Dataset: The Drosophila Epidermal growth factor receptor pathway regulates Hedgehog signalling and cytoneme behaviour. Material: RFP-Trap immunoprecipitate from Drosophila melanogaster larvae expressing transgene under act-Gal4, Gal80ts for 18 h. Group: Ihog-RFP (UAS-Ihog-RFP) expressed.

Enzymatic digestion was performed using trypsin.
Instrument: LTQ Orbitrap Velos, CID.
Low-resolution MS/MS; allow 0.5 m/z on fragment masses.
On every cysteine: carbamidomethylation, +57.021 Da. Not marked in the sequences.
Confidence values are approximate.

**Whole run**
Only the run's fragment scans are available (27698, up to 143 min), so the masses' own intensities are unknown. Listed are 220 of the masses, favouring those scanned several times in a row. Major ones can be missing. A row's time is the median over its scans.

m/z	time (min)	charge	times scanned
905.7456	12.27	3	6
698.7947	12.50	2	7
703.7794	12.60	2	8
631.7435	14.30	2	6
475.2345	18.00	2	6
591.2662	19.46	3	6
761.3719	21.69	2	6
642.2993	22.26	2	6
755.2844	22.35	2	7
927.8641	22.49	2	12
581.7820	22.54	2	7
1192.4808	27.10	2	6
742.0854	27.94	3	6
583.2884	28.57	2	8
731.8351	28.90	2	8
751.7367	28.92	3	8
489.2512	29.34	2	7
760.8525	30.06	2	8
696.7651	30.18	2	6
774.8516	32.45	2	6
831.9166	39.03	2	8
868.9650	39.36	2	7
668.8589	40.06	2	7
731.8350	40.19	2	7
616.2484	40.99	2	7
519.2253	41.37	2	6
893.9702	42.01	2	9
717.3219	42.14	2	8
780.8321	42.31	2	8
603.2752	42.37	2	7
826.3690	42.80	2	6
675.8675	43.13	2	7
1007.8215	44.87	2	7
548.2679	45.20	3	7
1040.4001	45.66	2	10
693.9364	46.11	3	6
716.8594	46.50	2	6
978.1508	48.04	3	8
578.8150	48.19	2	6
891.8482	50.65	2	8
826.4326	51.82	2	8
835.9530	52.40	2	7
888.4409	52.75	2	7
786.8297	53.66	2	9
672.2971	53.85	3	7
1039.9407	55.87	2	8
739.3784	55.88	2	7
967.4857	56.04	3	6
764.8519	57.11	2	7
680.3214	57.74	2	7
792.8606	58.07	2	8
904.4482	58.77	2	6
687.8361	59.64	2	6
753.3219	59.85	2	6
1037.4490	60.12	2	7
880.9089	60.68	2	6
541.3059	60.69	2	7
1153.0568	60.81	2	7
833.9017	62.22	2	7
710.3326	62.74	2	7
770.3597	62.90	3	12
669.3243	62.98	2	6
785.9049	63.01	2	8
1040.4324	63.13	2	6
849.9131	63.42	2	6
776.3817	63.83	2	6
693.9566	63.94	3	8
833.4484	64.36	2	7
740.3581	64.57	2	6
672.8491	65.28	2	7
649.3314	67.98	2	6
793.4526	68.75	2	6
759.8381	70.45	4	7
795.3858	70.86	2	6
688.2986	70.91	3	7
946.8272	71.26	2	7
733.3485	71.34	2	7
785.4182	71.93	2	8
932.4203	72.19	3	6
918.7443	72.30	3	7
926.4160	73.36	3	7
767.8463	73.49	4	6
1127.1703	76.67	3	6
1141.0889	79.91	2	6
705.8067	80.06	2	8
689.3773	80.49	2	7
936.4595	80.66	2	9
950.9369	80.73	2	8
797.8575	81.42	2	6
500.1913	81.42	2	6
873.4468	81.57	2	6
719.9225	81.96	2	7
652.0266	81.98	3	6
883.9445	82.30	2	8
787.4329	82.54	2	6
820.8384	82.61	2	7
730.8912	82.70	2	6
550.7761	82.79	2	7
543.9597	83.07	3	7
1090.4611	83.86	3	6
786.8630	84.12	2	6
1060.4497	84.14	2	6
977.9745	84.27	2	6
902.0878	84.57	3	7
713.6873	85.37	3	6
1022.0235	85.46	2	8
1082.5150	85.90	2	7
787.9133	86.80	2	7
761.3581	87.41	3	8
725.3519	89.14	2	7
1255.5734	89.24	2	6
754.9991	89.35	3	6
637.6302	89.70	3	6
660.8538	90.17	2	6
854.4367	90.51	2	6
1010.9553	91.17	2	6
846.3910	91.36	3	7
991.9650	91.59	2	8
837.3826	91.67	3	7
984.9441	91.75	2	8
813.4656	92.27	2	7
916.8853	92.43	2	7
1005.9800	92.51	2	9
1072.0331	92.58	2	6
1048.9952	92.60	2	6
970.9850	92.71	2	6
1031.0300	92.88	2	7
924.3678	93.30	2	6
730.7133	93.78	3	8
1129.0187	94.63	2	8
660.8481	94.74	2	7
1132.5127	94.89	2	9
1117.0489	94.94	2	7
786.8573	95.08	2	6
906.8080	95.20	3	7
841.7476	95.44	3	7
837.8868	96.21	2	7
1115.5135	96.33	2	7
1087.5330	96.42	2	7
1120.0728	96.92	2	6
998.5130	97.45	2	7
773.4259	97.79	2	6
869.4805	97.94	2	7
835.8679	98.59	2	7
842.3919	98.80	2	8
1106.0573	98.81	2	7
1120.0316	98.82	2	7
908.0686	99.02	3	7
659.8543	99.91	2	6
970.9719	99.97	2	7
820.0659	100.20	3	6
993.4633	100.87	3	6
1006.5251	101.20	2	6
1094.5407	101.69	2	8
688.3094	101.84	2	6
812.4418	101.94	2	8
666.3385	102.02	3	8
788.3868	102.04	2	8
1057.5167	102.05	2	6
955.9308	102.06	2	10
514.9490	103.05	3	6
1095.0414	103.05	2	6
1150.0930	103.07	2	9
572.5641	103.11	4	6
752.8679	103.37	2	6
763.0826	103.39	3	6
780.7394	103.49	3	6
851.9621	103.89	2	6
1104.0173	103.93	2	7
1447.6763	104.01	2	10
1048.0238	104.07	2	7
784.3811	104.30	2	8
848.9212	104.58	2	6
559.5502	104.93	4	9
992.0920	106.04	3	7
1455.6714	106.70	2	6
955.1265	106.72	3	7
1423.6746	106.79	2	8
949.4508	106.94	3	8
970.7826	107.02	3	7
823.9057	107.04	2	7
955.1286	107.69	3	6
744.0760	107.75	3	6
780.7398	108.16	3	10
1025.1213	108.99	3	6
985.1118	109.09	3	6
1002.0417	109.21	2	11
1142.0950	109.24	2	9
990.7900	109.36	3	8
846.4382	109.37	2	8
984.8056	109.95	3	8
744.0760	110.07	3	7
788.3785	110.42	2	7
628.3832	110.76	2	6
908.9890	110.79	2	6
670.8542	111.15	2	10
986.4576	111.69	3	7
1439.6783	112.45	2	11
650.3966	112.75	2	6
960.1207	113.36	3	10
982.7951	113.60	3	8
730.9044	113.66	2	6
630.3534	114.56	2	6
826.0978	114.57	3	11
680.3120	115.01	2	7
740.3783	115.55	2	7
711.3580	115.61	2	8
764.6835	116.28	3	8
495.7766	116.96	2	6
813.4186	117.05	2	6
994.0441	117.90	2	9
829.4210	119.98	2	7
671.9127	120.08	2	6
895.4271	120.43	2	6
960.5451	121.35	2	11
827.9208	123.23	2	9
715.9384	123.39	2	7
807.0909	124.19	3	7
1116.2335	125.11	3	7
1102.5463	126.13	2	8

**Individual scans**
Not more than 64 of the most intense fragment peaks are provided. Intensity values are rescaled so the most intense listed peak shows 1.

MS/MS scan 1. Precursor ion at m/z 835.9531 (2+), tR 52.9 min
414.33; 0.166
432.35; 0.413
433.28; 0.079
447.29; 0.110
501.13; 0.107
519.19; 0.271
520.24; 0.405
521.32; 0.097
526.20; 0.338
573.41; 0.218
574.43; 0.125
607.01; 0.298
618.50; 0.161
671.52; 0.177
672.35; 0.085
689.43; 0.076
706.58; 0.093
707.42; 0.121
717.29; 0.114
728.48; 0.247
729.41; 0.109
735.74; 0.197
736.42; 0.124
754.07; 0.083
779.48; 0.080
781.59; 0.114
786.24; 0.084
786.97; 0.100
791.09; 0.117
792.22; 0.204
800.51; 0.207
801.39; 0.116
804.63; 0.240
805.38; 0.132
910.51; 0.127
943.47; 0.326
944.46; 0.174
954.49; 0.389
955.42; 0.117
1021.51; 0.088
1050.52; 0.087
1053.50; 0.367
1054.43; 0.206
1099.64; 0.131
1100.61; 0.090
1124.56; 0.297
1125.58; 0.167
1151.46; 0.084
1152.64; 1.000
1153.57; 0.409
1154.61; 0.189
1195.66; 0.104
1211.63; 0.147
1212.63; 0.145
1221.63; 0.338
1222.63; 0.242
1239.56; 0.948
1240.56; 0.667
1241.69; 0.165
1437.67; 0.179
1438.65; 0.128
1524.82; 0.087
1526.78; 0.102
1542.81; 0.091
Rank 1: TVEELRPEVVSPTSK [99%]
Protein: Small ribosomal subunit protein RACK1 (Rack1, O18640)
Ions assigned:
432.35 y4
433.28 y4 13C
519.19 y5
607.01 y11(2+)
618.50 y6
671.52 y12(2+)
717.29 y7
728.48 b6
729.41 b6 13C
943.47 y9
944.46 y9 13C
954.49 b8
955.42 b8 13C
1053.50 b9
1054.43 b9 13C
1099.64 y10
1100.61 y10 13C
1152.64 b10
1153.57 b10 13C
1195.66 y11-NH3
1221.63 b11-H2O
1239.56 b11
1240.56 b11 13C
1437.67 b13
1438.65 b13 13C
1524.82 b14

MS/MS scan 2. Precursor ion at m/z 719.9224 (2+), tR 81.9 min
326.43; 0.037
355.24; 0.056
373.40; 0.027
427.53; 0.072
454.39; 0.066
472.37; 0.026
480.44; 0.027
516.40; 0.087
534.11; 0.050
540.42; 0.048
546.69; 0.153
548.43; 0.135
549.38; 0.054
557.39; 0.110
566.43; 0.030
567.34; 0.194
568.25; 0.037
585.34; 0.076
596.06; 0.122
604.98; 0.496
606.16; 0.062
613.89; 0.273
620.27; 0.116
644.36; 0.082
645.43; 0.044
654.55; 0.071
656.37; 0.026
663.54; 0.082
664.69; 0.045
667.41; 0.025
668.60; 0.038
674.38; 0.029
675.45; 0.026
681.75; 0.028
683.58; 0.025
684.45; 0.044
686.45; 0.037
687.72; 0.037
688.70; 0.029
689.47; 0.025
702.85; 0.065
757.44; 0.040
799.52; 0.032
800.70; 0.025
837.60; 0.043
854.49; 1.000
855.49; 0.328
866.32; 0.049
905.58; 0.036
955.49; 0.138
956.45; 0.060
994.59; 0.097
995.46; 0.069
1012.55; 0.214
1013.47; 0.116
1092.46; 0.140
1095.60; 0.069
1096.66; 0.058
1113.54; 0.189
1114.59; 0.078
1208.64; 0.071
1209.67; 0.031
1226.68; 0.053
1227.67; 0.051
Rank 1: IVLTGTPLQNNLR [99%]
Protein: Transcriptional regulator ATRX homolog (XNP, Q9GQN5)
Ions assigned:
516.40 y4
548.43 y10-H2O(2+)
557.39 y10(2+) or a6
567.34 b6-H2O
568.25 b6-H2O 13C
585.34 b6
604.98 y11-H2O(2+)
613.89 y11(2+)
644.36 y5
645.43 y5 13C
663.54 y12(2+)
757.44 y6
854.49 y7
855.49 y7 13C
905.58 b9-H2O
955.49 y8
956.45 y8 13C
994.59 y9-H2O
1012.55 y9
1013.47 y9 13C
1095.60 y10-H2O
1113.54 y10
1114.59 y10 13C
1208.64 y11-H2O
1226.68 y11
1227.67 y11 13C

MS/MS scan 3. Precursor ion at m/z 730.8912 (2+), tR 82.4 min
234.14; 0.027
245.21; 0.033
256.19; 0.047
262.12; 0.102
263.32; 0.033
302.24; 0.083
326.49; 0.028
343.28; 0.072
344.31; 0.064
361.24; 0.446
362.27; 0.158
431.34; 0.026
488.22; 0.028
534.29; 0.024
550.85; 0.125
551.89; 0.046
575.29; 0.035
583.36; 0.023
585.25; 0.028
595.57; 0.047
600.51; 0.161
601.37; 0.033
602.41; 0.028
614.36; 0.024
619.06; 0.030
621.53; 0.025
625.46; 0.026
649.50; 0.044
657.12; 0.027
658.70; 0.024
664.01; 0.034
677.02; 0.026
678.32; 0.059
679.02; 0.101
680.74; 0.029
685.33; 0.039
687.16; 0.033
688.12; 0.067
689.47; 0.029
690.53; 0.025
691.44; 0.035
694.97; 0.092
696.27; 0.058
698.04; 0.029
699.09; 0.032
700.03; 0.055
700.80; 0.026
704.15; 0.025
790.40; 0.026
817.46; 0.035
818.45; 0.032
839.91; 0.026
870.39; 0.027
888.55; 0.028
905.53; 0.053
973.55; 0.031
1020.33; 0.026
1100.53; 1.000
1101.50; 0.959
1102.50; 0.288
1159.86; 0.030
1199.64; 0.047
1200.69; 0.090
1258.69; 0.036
Rank 1: NFVPVSELSGQVGK [99%]
Protein: Aspartate--tRNA ligase, cytoplasmic (AspRS, Q7K0E6)
Ions assigned:
234.14 a2
245.21 b2-NH3
262.12 b2
343.28 b3-H2O
361.24 b3
362.27 b3 13C
431.34 y4
488.22 y5
550.85 y11(2+)
575.29 y6
600.51 y12(2+)
817.46 y8
973.55 b9
1100.53 y11
1199.64 y12

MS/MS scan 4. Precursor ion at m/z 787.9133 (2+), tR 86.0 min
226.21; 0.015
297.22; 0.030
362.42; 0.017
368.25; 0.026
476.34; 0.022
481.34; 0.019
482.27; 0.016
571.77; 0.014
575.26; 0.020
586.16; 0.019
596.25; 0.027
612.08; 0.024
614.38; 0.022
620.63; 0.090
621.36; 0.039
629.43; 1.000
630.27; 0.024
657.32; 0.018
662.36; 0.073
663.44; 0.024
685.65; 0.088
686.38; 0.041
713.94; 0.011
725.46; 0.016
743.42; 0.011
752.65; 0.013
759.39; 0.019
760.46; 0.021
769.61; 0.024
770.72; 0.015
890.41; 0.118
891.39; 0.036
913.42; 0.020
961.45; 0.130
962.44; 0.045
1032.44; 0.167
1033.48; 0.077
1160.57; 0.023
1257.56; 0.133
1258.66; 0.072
Rank 1: FGIPQAAIDSVNTNK [99%]
Protein: Probable isocitrate dehydrogenase [NAD] subunit alpha, mitochondrial (Idh3a, Q9VWH4)
Ions assigned:
476.34 y4
575.26 y5
596.25 b6-H2O
614.38 b6
620.63 y12-H2O(2+)
629.43 y12(2+)
662.36 y6
663.44 y6 13C
685.65 b7 or y13(2+)
759.39 y7-H2O
760.46 y7-NH3
890.41 y8
891.39 y8 13C
913.42 b9
961.45 y9
962.44 y9 13C
1032.44 y10
1033.48 y10 13C
1160.57 y11
1257.56 y12
1258.66 y12 13C

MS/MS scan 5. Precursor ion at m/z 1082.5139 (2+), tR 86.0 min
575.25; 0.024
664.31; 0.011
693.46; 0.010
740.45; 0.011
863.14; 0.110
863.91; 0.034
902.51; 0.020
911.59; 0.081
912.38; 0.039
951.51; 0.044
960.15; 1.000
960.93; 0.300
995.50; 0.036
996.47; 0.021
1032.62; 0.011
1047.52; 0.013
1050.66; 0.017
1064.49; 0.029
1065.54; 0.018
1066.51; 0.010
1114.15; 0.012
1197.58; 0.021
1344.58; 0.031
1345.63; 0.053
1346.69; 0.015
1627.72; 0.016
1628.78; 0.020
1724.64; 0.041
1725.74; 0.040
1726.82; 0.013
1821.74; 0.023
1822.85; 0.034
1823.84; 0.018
Rank 1: SSAPPPPADFFQNDTTSVASK [90%]
Protein: Uncharacterized protein, isoform A (Dmel\CG44245, Q9W2J5)
Ions assigned:
575.25 y6-NH3
863.14 y16(2+)
911.59 y17(2+)
960.15 y18(2+)
995.50 y19(2+)
1197.58 y11
1344.58 y12
1724.64 y16
1725.74 y16 13C
1821.74 y17

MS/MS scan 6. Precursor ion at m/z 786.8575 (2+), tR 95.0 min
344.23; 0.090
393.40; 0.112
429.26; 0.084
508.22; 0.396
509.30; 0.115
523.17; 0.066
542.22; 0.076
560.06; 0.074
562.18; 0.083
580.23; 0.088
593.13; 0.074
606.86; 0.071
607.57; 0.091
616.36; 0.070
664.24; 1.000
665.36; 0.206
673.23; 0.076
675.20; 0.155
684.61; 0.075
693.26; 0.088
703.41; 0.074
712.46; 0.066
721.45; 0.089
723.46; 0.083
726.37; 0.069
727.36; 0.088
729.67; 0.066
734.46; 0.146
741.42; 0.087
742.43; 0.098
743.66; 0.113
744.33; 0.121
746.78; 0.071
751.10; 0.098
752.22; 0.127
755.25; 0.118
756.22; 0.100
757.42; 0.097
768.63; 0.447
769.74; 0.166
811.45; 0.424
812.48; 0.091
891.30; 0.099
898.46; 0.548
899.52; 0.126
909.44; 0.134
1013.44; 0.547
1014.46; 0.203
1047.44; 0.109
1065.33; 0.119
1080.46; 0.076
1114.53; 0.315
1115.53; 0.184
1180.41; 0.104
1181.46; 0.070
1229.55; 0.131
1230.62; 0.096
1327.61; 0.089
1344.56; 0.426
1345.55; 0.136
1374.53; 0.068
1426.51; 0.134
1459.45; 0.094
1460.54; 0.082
Rank 1: IDDDTDSFGVDFVK [99%]
Protein: Hulk, isoform F (hlk, E1JGY6)
Ions assigned:
344.23 b3
508.22 y4
509.30 y4 13C
542.22 b5-H2O
560.06 b5
664.24 y6
665.36 y6 13C
673.23 y12(2+)
675.20 b6
721.45 y13-H2O(2+)
744.33 b7-H2O
811.45 y7
812.48 y7 13C
891.30 b8-H2O
898.46 y8
899.52 y8 13C
909.44 b8
1013.44 y9
1014.46 y9 13C
1047.44 b10-H2O
1065.33 b10
1114.53 y10
1115.53 y10 13C
1180.41 b11
1181.46 b11 13C
1229.55 y11
1230.62 y11 13C
1327.61 b12 or y12-NH3
1344.56 y12
1345.55 y12 13C
1426.51 b13
1459.45 y13
1460.54 y13 13C

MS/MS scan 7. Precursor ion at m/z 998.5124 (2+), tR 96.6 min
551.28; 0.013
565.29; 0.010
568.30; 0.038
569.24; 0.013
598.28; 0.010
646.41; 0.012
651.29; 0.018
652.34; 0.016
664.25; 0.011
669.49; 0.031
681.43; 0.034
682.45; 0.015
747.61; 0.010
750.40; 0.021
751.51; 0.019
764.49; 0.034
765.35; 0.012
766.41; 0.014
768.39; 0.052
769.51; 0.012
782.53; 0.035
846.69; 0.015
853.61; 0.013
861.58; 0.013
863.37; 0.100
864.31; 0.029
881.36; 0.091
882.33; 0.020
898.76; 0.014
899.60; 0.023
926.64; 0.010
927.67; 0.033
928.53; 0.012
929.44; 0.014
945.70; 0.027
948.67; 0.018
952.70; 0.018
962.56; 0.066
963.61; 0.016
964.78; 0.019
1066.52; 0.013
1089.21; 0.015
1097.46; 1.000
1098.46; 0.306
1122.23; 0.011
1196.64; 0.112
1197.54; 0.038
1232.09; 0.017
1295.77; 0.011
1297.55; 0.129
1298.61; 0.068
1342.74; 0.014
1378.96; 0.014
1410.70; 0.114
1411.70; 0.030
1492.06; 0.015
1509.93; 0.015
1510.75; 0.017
Rank 1: TVTNAVITVPAYFNDSQR [99%]
Protein: Heat shock 70 kDa protein cognate 4 (Hsc70-4, P11147)
Ions assigned:
568.30 b6-H2O
681.43 b7-H2O
782.53 b8-H2O
881.36 b9-H2O
882.33 b9-H2O 13C
899.60 b9
1097.46 y9
1098.46 y9 13C
1196.64 y10
1197.54 y10 13C
1297.55 y11
1298.61 y11 13C
1410.70 y12
1411.70 y12 13C

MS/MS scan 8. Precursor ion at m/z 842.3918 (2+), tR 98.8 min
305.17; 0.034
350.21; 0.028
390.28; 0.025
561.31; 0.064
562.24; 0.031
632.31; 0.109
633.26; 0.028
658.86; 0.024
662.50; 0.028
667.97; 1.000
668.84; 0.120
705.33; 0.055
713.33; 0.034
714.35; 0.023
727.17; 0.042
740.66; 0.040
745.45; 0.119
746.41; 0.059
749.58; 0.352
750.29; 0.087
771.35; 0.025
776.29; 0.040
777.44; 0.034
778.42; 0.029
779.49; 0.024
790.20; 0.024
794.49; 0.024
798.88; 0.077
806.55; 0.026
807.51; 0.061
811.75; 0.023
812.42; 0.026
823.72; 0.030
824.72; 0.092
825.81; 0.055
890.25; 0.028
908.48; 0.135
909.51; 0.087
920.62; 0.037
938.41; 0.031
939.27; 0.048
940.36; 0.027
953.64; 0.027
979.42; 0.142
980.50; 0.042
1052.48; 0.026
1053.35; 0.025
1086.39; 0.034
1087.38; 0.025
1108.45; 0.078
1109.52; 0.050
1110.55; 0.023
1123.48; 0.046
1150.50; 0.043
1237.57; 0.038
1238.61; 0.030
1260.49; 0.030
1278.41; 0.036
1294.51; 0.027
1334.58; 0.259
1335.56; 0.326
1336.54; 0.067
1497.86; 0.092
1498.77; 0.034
Rank 1: DAYPEEAYIADLDAK [99%]
Protein: ATP-citrate synthase (Acly, E2QCF1)
Ions assigned:
350.21 b3
561.31 y5
562.24 y5 13C
632.31 y6
633.26 y6 13C
667.97 y12(2+)
705.33 b6
745.45 y7
746.41 y7 13C
749.58 y13(2+)
776.29 b7
908.48 y8
909.51 y8 13C
939.27 b8
940.36 b8 13C
979.42 y9
980.50 y9 13C
1052.48 b9
1108.45 y10
1109.52 y10 13C
1123.48 b10
1237.57 y11
1334.58 y12
1497.86 y13
1498.77 y13 13C

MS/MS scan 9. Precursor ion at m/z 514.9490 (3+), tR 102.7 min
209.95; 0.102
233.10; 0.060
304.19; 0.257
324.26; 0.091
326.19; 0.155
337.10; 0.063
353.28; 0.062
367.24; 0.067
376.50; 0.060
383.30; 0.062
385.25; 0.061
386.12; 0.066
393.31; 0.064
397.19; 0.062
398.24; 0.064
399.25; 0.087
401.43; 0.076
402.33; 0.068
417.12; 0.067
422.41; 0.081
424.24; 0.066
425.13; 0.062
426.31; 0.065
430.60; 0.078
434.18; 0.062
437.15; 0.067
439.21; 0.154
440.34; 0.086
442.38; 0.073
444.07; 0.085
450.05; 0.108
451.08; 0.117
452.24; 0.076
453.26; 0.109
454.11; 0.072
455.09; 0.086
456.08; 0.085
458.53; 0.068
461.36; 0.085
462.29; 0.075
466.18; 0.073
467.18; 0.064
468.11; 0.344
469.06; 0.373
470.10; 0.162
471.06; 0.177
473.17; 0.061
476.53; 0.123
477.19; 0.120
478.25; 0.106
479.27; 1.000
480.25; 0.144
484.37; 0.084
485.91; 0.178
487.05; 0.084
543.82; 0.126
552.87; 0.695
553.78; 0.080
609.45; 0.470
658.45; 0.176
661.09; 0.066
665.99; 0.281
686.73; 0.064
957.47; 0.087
Rank 1: DPILFPSFIHTQK [99%]
Protein: Catalase (Cat, P17336)
Ions assigned:
326.19 b3
439.21 b4
479.27 y8(2+)
543.82 y9-H2O(2+)
552.87 y9(2+)
609.45 y10(2+)
665.99 y11(2+)
957.47 y8

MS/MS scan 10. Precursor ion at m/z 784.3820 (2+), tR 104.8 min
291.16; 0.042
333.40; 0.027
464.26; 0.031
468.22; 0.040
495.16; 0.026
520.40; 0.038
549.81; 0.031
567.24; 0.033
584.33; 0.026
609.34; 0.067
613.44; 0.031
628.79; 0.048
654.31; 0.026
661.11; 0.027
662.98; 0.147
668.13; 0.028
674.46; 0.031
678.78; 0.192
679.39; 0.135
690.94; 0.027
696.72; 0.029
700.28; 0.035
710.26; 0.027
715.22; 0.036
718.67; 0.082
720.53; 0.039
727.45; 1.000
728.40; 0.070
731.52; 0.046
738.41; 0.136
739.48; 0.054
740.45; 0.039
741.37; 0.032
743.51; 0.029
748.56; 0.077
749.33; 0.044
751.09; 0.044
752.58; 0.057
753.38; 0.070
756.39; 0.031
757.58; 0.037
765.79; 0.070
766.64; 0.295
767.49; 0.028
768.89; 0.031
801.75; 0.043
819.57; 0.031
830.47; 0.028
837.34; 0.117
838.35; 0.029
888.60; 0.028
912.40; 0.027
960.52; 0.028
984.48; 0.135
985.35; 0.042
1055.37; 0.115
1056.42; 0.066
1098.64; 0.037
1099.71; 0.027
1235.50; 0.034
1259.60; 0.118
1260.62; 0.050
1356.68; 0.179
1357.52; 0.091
Rank 1: NPPGFAFVEFESAR [99%]
Protein: Serine/arginine-rich splicing factor x16 (x16, Q9V3V0)
Ions assigned:
291.16 b3-H2O
495.16 b5-H2O
567.24 b6-NH3
584.33 b6
609.34 y5
678.78 y12(2+)
727.45 y13(2+)
738.41 y6
739.48 y6 13C
830.47 b8
837.34 y7
838.35 y7 13C
984.48 y8
985.35 y8 13C
1055.37 y9
1056.42 y9 13C
1235.50 b11
1259.60 y11
1260.62 y11 13C
1356.68 y12
1357.52 y12 13C

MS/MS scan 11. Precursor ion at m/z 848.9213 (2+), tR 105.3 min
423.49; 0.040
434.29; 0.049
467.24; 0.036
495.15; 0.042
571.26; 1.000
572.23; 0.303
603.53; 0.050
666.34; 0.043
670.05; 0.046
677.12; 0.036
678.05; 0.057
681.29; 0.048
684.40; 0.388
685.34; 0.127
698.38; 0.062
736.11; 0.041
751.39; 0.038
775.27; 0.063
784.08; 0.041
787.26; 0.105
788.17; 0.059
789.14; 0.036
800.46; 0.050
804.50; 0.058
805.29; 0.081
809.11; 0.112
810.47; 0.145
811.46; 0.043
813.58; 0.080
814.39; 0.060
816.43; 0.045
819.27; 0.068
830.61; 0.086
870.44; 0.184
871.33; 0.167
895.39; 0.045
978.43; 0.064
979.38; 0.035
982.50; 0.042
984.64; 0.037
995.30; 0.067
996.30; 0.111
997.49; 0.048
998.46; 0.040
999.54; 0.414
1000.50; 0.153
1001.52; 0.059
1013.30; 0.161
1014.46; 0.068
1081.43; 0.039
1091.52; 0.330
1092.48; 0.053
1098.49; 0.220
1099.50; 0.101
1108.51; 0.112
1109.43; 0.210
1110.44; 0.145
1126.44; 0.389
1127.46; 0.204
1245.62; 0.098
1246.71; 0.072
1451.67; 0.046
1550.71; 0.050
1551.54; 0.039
Rank 1: NSSYFVEWIPNNVK [99%]
Protein: Tubulin beta-1 chain (betaTub56D, Q24560) (or a close relative)
Ions assigned:
571.26 y5
572.23 y5 13C
666.34 y6-H2O
681.29 b6-NH3
684.40 y6
685.34 y6 13C
698.38 b6
870.44 y7
982.50 y8-NH3
995.30 b8-H2O
996.30 b8-NH3
997.49 b8-NH3 13C
999.54 y8
1000.50 y8 13C
1013.30 b8
1014.46 b8 13C
1081.43 y9-NH3
1098.49 y9
1099.50 y9 13C
1108.51 b9-H2O
1109.43 b9-NH3
1110.44 b9-NH3 13C
1126.44 b9
1127.46 b9 13C
1245.62 y10
1246.71 y10 13C
1451.67 b12
1550.71 b13
1551.54 b13 13C

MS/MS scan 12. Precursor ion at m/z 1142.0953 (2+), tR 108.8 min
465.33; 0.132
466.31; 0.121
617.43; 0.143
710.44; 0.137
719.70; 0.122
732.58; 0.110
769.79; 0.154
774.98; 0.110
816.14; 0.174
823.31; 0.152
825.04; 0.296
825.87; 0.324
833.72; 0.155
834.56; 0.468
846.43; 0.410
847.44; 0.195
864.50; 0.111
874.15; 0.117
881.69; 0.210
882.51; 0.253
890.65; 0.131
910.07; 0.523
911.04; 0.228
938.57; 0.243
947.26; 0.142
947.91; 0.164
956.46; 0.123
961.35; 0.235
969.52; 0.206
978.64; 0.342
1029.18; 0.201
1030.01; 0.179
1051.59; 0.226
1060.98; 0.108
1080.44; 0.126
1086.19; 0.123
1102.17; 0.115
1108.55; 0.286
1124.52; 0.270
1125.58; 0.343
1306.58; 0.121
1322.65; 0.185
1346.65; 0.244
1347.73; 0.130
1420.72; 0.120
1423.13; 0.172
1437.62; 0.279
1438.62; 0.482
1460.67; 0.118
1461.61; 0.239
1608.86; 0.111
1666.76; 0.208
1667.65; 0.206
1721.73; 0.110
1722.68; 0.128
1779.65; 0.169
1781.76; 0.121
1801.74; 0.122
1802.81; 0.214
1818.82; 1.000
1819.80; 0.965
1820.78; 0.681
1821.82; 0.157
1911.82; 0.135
Rank 1: IITHPNFNGNTLDNDIMLIK [99%]
Protein: Trypsin (P00761, Sus scrofa), a common contaminant
Ions assigned:
465.33 b4
617.43 y5
823.31 b7
846.43 y7
847.44 y7 13C
910.07 y16(2+)
961.35 y8
978.64 y17(2+)
1029.18 y18(2+)
1108.55 b10
1322.65 b12
1346.65 y12
1347.73 y12 13C
1420.72 b13-NH3
1437.62 b13
1460.67 y13
1666.76 b15
1667.65 b15 13C
1721.73 y15
1722.68 y15 13C
1818.82 y16
1819.80 y16 13C

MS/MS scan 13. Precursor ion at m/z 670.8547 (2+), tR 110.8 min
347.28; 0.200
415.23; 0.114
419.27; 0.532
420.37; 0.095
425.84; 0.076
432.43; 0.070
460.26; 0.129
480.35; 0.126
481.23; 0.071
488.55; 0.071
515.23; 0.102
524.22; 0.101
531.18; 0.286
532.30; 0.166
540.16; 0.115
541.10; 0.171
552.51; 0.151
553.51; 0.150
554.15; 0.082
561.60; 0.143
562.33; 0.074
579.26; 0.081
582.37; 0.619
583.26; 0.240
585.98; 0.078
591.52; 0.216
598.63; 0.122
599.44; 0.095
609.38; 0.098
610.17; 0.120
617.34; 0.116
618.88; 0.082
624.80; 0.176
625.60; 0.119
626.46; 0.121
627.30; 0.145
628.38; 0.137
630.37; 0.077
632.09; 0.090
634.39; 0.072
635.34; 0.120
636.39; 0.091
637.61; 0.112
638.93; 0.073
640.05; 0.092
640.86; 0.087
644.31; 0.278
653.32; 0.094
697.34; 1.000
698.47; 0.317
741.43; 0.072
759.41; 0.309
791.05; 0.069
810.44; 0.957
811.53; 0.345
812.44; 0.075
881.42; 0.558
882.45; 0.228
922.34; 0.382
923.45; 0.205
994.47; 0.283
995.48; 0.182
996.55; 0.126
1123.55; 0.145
Rank 1: AFQLALDYPFR [99%]
Protein: Apolipophorins (apolpp, Q9V496)
Ions assigned:
347.28 b3
419.27 y3
420.37 y3 13C
460.26 b4
531.18 b5
582.37 y4
583.26 y4 13C
626.46 b6-H2O or y10-H2O(2+)
627.30 b6-NH3
635.34 y10(2+)
644.31 b6
697.34 y5
698.47 y5 13C
741.43 b7-H2O
759.41 b7
810.44 y6
811.53 y6 13C
881.42 y7
882.45 y7 13C
922.34 b8
923.45 b8 13C
994.47 y8
995.48 y8 13C

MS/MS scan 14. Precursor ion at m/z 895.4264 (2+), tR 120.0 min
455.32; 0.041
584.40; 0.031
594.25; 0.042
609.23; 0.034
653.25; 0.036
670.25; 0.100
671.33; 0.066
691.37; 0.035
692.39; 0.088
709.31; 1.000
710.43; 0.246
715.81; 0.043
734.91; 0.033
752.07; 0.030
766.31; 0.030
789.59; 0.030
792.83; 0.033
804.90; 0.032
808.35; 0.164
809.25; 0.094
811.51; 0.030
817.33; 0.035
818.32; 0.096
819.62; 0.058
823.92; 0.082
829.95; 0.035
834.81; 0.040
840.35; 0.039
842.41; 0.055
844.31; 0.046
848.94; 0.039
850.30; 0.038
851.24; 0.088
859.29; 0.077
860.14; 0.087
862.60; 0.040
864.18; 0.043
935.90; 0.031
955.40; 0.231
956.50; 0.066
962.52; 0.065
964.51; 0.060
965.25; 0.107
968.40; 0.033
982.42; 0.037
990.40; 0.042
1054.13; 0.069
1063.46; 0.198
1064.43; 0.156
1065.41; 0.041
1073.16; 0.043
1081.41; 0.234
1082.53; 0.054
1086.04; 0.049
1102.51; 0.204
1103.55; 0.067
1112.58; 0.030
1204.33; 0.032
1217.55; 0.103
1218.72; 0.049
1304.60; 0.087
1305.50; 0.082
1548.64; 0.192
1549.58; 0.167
Rank 1: QIDESDFFVPNGFFK [99%]
Protein: Larval serum protein 1 gamma chain (Lsp1gamma, P11997)
Ions assigned:
594.25 y5-H2O
609.23 y10(2+)
670.25 b6-H2O
691.37 y6-H2O
709.31 y6
710.43 y6 13C
808.35 y7
809.25 y7 13C
817.33 b7-H2O
818.32 b7-NH3
955.40 y8
956.50 y8 13C
965.25 b8-NH3
982.42 b8
1063.46 b9-H2O
1081.41 b9
1082.53 b9 13C
1102.51 y9
1103.55 y9 13C
1217.55 y10
1218.72 y10 13C
1304.60 y11
1305.50 y11 13C
1548.64 y13
1549.58 y13 13C

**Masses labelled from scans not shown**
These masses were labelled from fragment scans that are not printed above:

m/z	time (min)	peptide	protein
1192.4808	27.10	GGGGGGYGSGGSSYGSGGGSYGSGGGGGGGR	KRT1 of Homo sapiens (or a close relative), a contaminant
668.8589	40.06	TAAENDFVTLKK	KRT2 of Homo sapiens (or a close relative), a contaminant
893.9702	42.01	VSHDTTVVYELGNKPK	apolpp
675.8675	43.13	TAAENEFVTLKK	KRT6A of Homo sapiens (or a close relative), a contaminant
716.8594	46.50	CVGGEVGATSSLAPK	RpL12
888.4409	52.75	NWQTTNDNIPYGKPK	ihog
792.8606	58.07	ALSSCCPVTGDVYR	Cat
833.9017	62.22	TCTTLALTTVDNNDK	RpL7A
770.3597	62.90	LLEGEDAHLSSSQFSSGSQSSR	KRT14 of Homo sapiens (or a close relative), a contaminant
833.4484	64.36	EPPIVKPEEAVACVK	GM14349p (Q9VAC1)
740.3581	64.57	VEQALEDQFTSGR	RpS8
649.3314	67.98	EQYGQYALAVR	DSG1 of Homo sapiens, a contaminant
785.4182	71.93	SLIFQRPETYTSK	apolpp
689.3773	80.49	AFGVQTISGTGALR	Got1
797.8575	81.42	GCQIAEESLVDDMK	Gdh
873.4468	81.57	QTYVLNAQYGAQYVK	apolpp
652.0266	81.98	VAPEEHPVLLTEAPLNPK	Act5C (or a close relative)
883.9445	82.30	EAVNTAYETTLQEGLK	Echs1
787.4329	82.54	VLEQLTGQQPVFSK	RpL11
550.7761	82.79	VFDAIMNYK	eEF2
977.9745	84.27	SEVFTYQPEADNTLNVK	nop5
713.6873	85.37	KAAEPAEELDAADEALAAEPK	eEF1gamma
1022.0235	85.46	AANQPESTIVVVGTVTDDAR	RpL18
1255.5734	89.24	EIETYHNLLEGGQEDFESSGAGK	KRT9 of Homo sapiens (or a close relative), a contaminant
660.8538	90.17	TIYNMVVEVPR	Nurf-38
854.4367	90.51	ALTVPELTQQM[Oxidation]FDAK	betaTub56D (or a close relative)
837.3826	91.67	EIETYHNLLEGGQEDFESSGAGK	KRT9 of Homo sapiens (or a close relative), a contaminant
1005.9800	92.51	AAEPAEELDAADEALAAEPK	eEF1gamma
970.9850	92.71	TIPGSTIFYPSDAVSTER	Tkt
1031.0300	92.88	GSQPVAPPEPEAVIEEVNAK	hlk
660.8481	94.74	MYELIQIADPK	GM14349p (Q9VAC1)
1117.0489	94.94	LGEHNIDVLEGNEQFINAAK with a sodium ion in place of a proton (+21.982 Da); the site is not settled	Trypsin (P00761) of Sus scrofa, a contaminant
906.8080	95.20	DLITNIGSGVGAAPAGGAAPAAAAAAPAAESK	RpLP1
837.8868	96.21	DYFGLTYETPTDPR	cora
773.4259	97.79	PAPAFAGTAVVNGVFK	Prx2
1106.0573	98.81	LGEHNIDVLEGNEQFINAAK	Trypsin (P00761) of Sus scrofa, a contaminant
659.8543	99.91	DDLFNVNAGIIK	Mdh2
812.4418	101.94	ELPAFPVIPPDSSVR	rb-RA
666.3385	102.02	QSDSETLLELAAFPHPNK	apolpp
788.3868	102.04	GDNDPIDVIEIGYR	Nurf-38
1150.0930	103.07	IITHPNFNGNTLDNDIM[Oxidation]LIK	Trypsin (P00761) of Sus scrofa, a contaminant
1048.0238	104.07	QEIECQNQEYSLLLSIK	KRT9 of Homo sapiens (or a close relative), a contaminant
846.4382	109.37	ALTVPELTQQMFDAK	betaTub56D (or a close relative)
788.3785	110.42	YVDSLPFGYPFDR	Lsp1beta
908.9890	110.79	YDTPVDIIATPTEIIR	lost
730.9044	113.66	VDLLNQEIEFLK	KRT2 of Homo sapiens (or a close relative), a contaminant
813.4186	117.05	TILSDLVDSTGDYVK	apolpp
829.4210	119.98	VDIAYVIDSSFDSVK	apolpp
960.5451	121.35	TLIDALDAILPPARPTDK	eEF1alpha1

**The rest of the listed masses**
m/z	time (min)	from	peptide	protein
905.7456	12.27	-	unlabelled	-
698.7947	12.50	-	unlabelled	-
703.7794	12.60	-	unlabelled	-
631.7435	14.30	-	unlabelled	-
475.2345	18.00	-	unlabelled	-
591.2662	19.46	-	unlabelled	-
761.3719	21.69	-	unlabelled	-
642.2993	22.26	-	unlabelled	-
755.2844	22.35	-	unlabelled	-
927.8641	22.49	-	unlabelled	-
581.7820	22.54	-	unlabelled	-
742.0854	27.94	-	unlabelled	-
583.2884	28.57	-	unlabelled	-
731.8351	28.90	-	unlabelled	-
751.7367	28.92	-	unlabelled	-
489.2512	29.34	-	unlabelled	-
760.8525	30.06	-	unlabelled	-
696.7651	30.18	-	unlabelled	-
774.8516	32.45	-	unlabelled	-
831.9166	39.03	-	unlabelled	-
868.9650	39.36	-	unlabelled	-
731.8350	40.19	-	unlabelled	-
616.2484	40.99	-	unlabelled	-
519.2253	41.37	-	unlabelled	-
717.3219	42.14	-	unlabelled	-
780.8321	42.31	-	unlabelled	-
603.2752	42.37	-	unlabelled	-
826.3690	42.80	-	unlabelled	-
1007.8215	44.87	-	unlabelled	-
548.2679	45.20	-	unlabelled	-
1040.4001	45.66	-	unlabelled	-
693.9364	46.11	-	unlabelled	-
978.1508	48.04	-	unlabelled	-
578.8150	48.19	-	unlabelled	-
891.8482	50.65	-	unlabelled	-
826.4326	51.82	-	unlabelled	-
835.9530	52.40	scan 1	TVEELRPEVVSPTSK	Rack1
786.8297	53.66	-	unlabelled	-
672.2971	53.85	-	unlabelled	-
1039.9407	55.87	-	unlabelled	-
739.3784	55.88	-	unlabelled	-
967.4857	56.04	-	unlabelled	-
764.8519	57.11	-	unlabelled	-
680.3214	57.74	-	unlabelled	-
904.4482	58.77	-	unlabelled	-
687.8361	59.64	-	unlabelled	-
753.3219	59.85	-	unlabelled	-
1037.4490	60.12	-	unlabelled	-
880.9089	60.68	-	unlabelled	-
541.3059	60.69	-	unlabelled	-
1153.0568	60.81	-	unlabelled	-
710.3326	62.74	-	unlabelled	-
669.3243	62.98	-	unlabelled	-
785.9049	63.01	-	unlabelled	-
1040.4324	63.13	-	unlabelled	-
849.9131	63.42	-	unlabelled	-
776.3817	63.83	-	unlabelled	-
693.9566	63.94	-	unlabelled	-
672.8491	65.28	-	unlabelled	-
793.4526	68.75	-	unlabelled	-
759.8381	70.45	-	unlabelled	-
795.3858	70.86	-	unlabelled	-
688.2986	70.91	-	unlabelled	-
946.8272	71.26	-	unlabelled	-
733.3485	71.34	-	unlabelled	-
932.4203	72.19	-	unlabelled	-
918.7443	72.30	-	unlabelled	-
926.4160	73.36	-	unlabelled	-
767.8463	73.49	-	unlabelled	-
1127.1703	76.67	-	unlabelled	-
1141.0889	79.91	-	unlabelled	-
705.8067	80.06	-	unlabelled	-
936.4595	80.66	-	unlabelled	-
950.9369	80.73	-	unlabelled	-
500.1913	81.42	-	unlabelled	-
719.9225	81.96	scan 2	IVLTGTPLQNNLR	XNP
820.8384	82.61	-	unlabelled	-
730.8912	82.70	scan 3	NFVPVSELSGQVGK	AspRS
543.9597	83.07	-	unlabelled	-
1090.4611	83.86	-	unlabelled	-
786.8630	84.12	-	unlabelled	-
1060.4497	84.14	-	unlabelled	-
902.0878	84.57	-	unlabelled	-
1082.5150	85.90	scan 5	SSAPPPPADFFQNDTTSVASK	Uncharacterized protein, isoform A (Q9W2J5)
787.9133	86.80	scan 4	FGIPQAAIDSVNTNK	Idh3a
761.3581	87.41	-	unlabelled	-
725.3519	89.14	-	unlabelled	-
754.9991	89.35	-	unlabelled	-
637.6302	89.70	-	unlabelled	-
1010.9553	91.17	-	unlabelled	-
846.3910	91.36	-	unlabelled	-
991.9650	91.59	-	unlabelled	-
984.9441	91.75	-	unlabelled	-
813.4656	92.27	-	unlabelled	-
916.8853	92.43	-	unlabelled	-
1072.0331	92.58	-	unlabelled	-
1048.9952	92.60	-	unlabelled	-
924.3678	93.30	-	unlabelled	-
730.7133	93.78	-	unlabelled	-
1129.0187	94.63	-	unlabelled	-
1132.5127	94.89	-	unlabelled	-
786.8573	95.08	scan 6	IDDDTDSFGVDFVK	hlk
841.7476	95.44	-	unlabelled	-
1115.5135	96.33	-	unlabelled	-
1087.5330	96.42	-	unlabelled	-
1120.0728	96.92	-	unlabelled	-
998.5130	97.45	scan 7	TVTNAVITVPAYFNDSQR	Hsc70-4
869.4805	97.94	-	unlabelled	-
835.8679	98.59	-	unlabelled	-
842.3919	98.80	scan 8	DAYPEEAYIADLDAK	Acly
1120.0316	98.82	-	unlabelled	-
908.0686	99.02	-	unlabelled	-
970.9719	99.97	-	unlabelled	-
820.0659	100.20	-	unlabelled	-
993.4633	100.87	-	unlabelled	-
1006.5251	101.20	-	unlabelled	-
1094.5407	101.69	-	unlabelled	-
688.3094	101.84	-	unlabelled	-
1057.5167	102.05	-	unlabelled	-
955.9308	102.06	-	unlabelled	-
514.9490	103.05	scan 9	DPILFPSFIHTQK	Cat
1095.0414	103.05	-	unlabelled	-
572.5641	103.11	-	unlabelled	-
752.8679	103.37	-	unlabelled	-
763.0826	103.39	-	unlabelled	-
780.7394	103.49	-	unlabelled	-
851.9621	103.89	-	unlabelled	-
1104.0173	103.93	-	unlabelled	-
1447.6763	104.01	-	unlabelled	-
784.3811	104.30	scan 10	NPPGFAFVEFESAR	x16
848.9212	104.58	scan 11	NSSYFVEWIPNNVK	betaTub56D (or a close relative)
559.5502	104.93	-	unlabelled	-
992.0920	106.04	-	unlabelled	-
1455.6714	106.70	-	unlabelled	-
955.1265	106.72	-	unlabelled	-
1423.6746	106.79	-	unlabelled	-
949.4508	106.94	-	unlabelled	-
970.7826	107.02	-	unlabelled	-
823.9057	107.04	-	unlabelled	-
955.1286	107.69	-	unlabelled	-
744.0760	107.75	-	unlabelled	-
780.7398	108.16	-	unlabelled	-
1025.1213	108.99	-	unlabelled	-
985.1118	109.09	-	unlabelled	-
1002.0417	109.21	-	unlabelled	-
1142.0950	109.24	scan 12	IITHPNFNGNTLDNDIMLIK	Trypsin (P00761) of Sus scrofa, a contaminant
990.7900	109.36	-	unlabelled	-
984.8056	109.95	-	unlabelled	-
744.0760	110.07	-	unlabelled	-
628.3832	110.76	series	probably a PEG-type polymer or detergent, in a series 44.026 Da apart in neutral mass	-
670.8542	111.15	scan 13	AFQLALDYPFR	apolpp
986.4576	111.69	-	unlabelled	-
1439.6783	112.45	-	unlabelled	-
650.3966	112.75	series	probably a PEG-type polymer or detergent, in a series 44.026 Da apart in neutral mass	-
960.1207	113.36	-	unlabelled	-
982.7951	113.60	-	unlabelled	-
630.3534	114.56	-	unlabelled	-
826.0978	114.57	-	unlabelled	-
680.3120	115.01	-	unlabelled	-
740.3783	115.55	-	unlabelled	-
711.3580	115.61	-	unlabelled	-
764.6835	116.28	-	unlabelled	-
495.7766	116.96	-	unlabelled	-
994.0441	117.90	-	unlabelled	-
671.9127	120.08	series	probably a PEG-type polymer or detergent, in a series 44.026 Da apart in neutral mass	-
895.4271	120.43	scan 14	QIDESDFFVPNGFFK	Lsp1gamma
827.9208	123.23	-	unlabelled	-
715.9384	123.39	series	probably a PEG-type polymer or detergent, in a series 44.026 Da apart in neutral mass	-
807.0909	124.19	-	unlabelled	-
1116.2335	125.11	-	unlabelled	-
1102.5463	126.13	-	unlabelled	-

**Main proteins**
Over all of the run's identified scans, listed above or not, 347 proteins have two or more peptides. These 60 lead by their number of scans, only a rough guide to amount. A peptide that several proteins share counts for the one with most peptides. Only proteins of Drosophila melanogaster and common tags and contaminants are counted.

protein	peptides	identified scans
Apolipophorins (apolpp, Q9V496)	103	468
Keratin, type II cytoskeletal 1 (KRT1, P04264, Homo sapiens), a common contaminant	38	288
Trypsin (P00761, Sus scrofa), a common contaminant	16	243
Keratin, type I cytoskeletal 9 (KRT9, P35527, Homo sapiens), a common contaminant	38	224
Interference hedgehog (ihog, Q9VM64)	35	155
Keratin, type I cytoskeletal 10 (KRT10, P13645, Homo sapiens), a common contaminant	29	143
Keratin, type II cytoskeletal 2 epidermal (KRT2, P35908, Homo sapiens), a common contaminant	27	106
Elongation factor 1-alpha 1 (eEF1alpha1, P08736)	15	99
Tubulin beta-1 chain (betaTub56D, Q24560)	16	96
Glutamate dehydrogenase, mitochondrial (Gdh, P54385)	18	94
Catalase (Cat, P17336)	18	93
Keratin, type II cytoskeletal 5 (KRT5, P13647, Homo sapiens), a common contaminant	21	72
Larval serum protein 1 gamma chain (Lsp1gamma, P11997)	20	67
Heat shock 70 kDa protein cognate 4 (Hsc70-4, P11147)	18	62
Albumin (ALB, P02769, Bos taurus), a common contaminant	19	58
Pyruvate kinase (Pyk, O62619)	17	50
Acetyl-CoA carboxylase, isoform A (Acc, A1Z784)	21	44
AP-3 complex subunit beta (rb-RA, A0A0C5K8A6)	16	44
GM14349p (anon-WO0153538.36, Q9VAC1)	9	44
Eukaryotic translation elongation factor 2 (eEF2, P13060)	18	43
ATP-binding cassette sub-family F member 1 (Dmel\CG1703, Q9VYW4)	18	41
Protein 4.1 homolog (cora, Q9V8R9)	15	41
Keratin, type II cytoskeletal 6A (KRT6A, P02538, Homo sapiens), a common contaminant	13	41
Keratin, type I cytoskeletal 16 (KRT16, P08779, Homo sapiens), a common contaminant	17	40
Probable enoyl-CoA hydratase, mitochondrial (Echs1, Q7JR58)	10	40
Tubulin alpha-3 chain (alphaTub84D, P06605) (or a close relative)	8	39
Keratin, type I cytoskeletal 14 (KRT14, P02533, Homo sapiens), a common contaminant	8	39
Actin-5C (Act5C, P10987) (or a close relative)	9	38
Elongation factor 1-gamma (eEF1gamma, Q9NJH0)	9	36
Inorganic pyrophosphatase (Nurf-38, O77460)	11	34
Aspartate aminotransferase, cytoplasmic (Got1, Q8IHB4)	9	31
ADP,ATP carrier protein (sesB, Q26365)	12	30
Dehydrogenase/reductase 4 (Dhrs4, Q9VRJ4)	12	30
Transcriptional regulator ATRX homolog (XNP, Q9GQN5)	11	27
Small ribosomal subunit protein uS3 (RpS3, Q06559)	10	27
ATP synthase subunit alpha, mitochondrial (blw, P35381)	9	27
Large ribosomal subunit protein uL18 (RpL5, Q9W5R8)	9	27
Pyruvate carboxylase (Pcb, Q0E9E2)	11	25
Small ribosomal subunit protein eS8 (RpS8, Q8MLY8)	6	25
Peroxiredoxin 2 (Prx2, Q9V3P0)	5	25
LD32469p (SC35, Q9V3T8)	8	24
Glutathione S-transferase D1 (GstD1, P20432)	6	24
Protein clueless (clu, A1ZAB5)	12	23
Probable isocitrate dehydrogenase [NAD] subunit alpha, mitochondrial (Idh3a, Q9VWH4)	11	23
AP-2 complex subunit alpha (AP-2alpha, P91926)	11	22
Eukaryotic translation initiation factor 5B (eIF5B, Q9NJH7)	10	22
Carmine, isoform A (cm, O76928)	9	22
Small ribosomal subunit protein RACK1 (Rack1, O18640)	7	22
ATP-citrate synthase (Acly, E2QCF1)	10	21
Hulk, isoform F (hlk, E1JGY6)	4	21
Glyceraldehyde-3-phosphate dehydrogenase 2 (Gapdh2, P07487)	7	20
Probable elongation factor 1-beta (eEF1beta, O96827)	6	20
Small ribosomal subunit protein eS1 (RpS3A, P55830)	8	19
Glyoxylate reductase/hydroxypyruvate reductase (CG9331-RA, C6TP73)	7	19
Chromodomain-helicase-DNA-binding protein Mi-2 homolog (Mi-2, O97159)	14	18
Fatty acid synthase (FASN1, B7Z001)	12	18
Very long-chain specific acyl-CoA dehydrogenase, mitochondrial (CG7461-RB, C9QPI7)	8	18
LD30155p (lost, Q9VN21)	8	18
Large ribosomal subunit protein uL10 (RpLP0, P19889)	7	18
Dihydrolipoyllysine-residue succinyltransferase component of 2-oxoglutarate dehydrogenase complex, mitochondrial (Dlst, Q9VGQ1)	7	18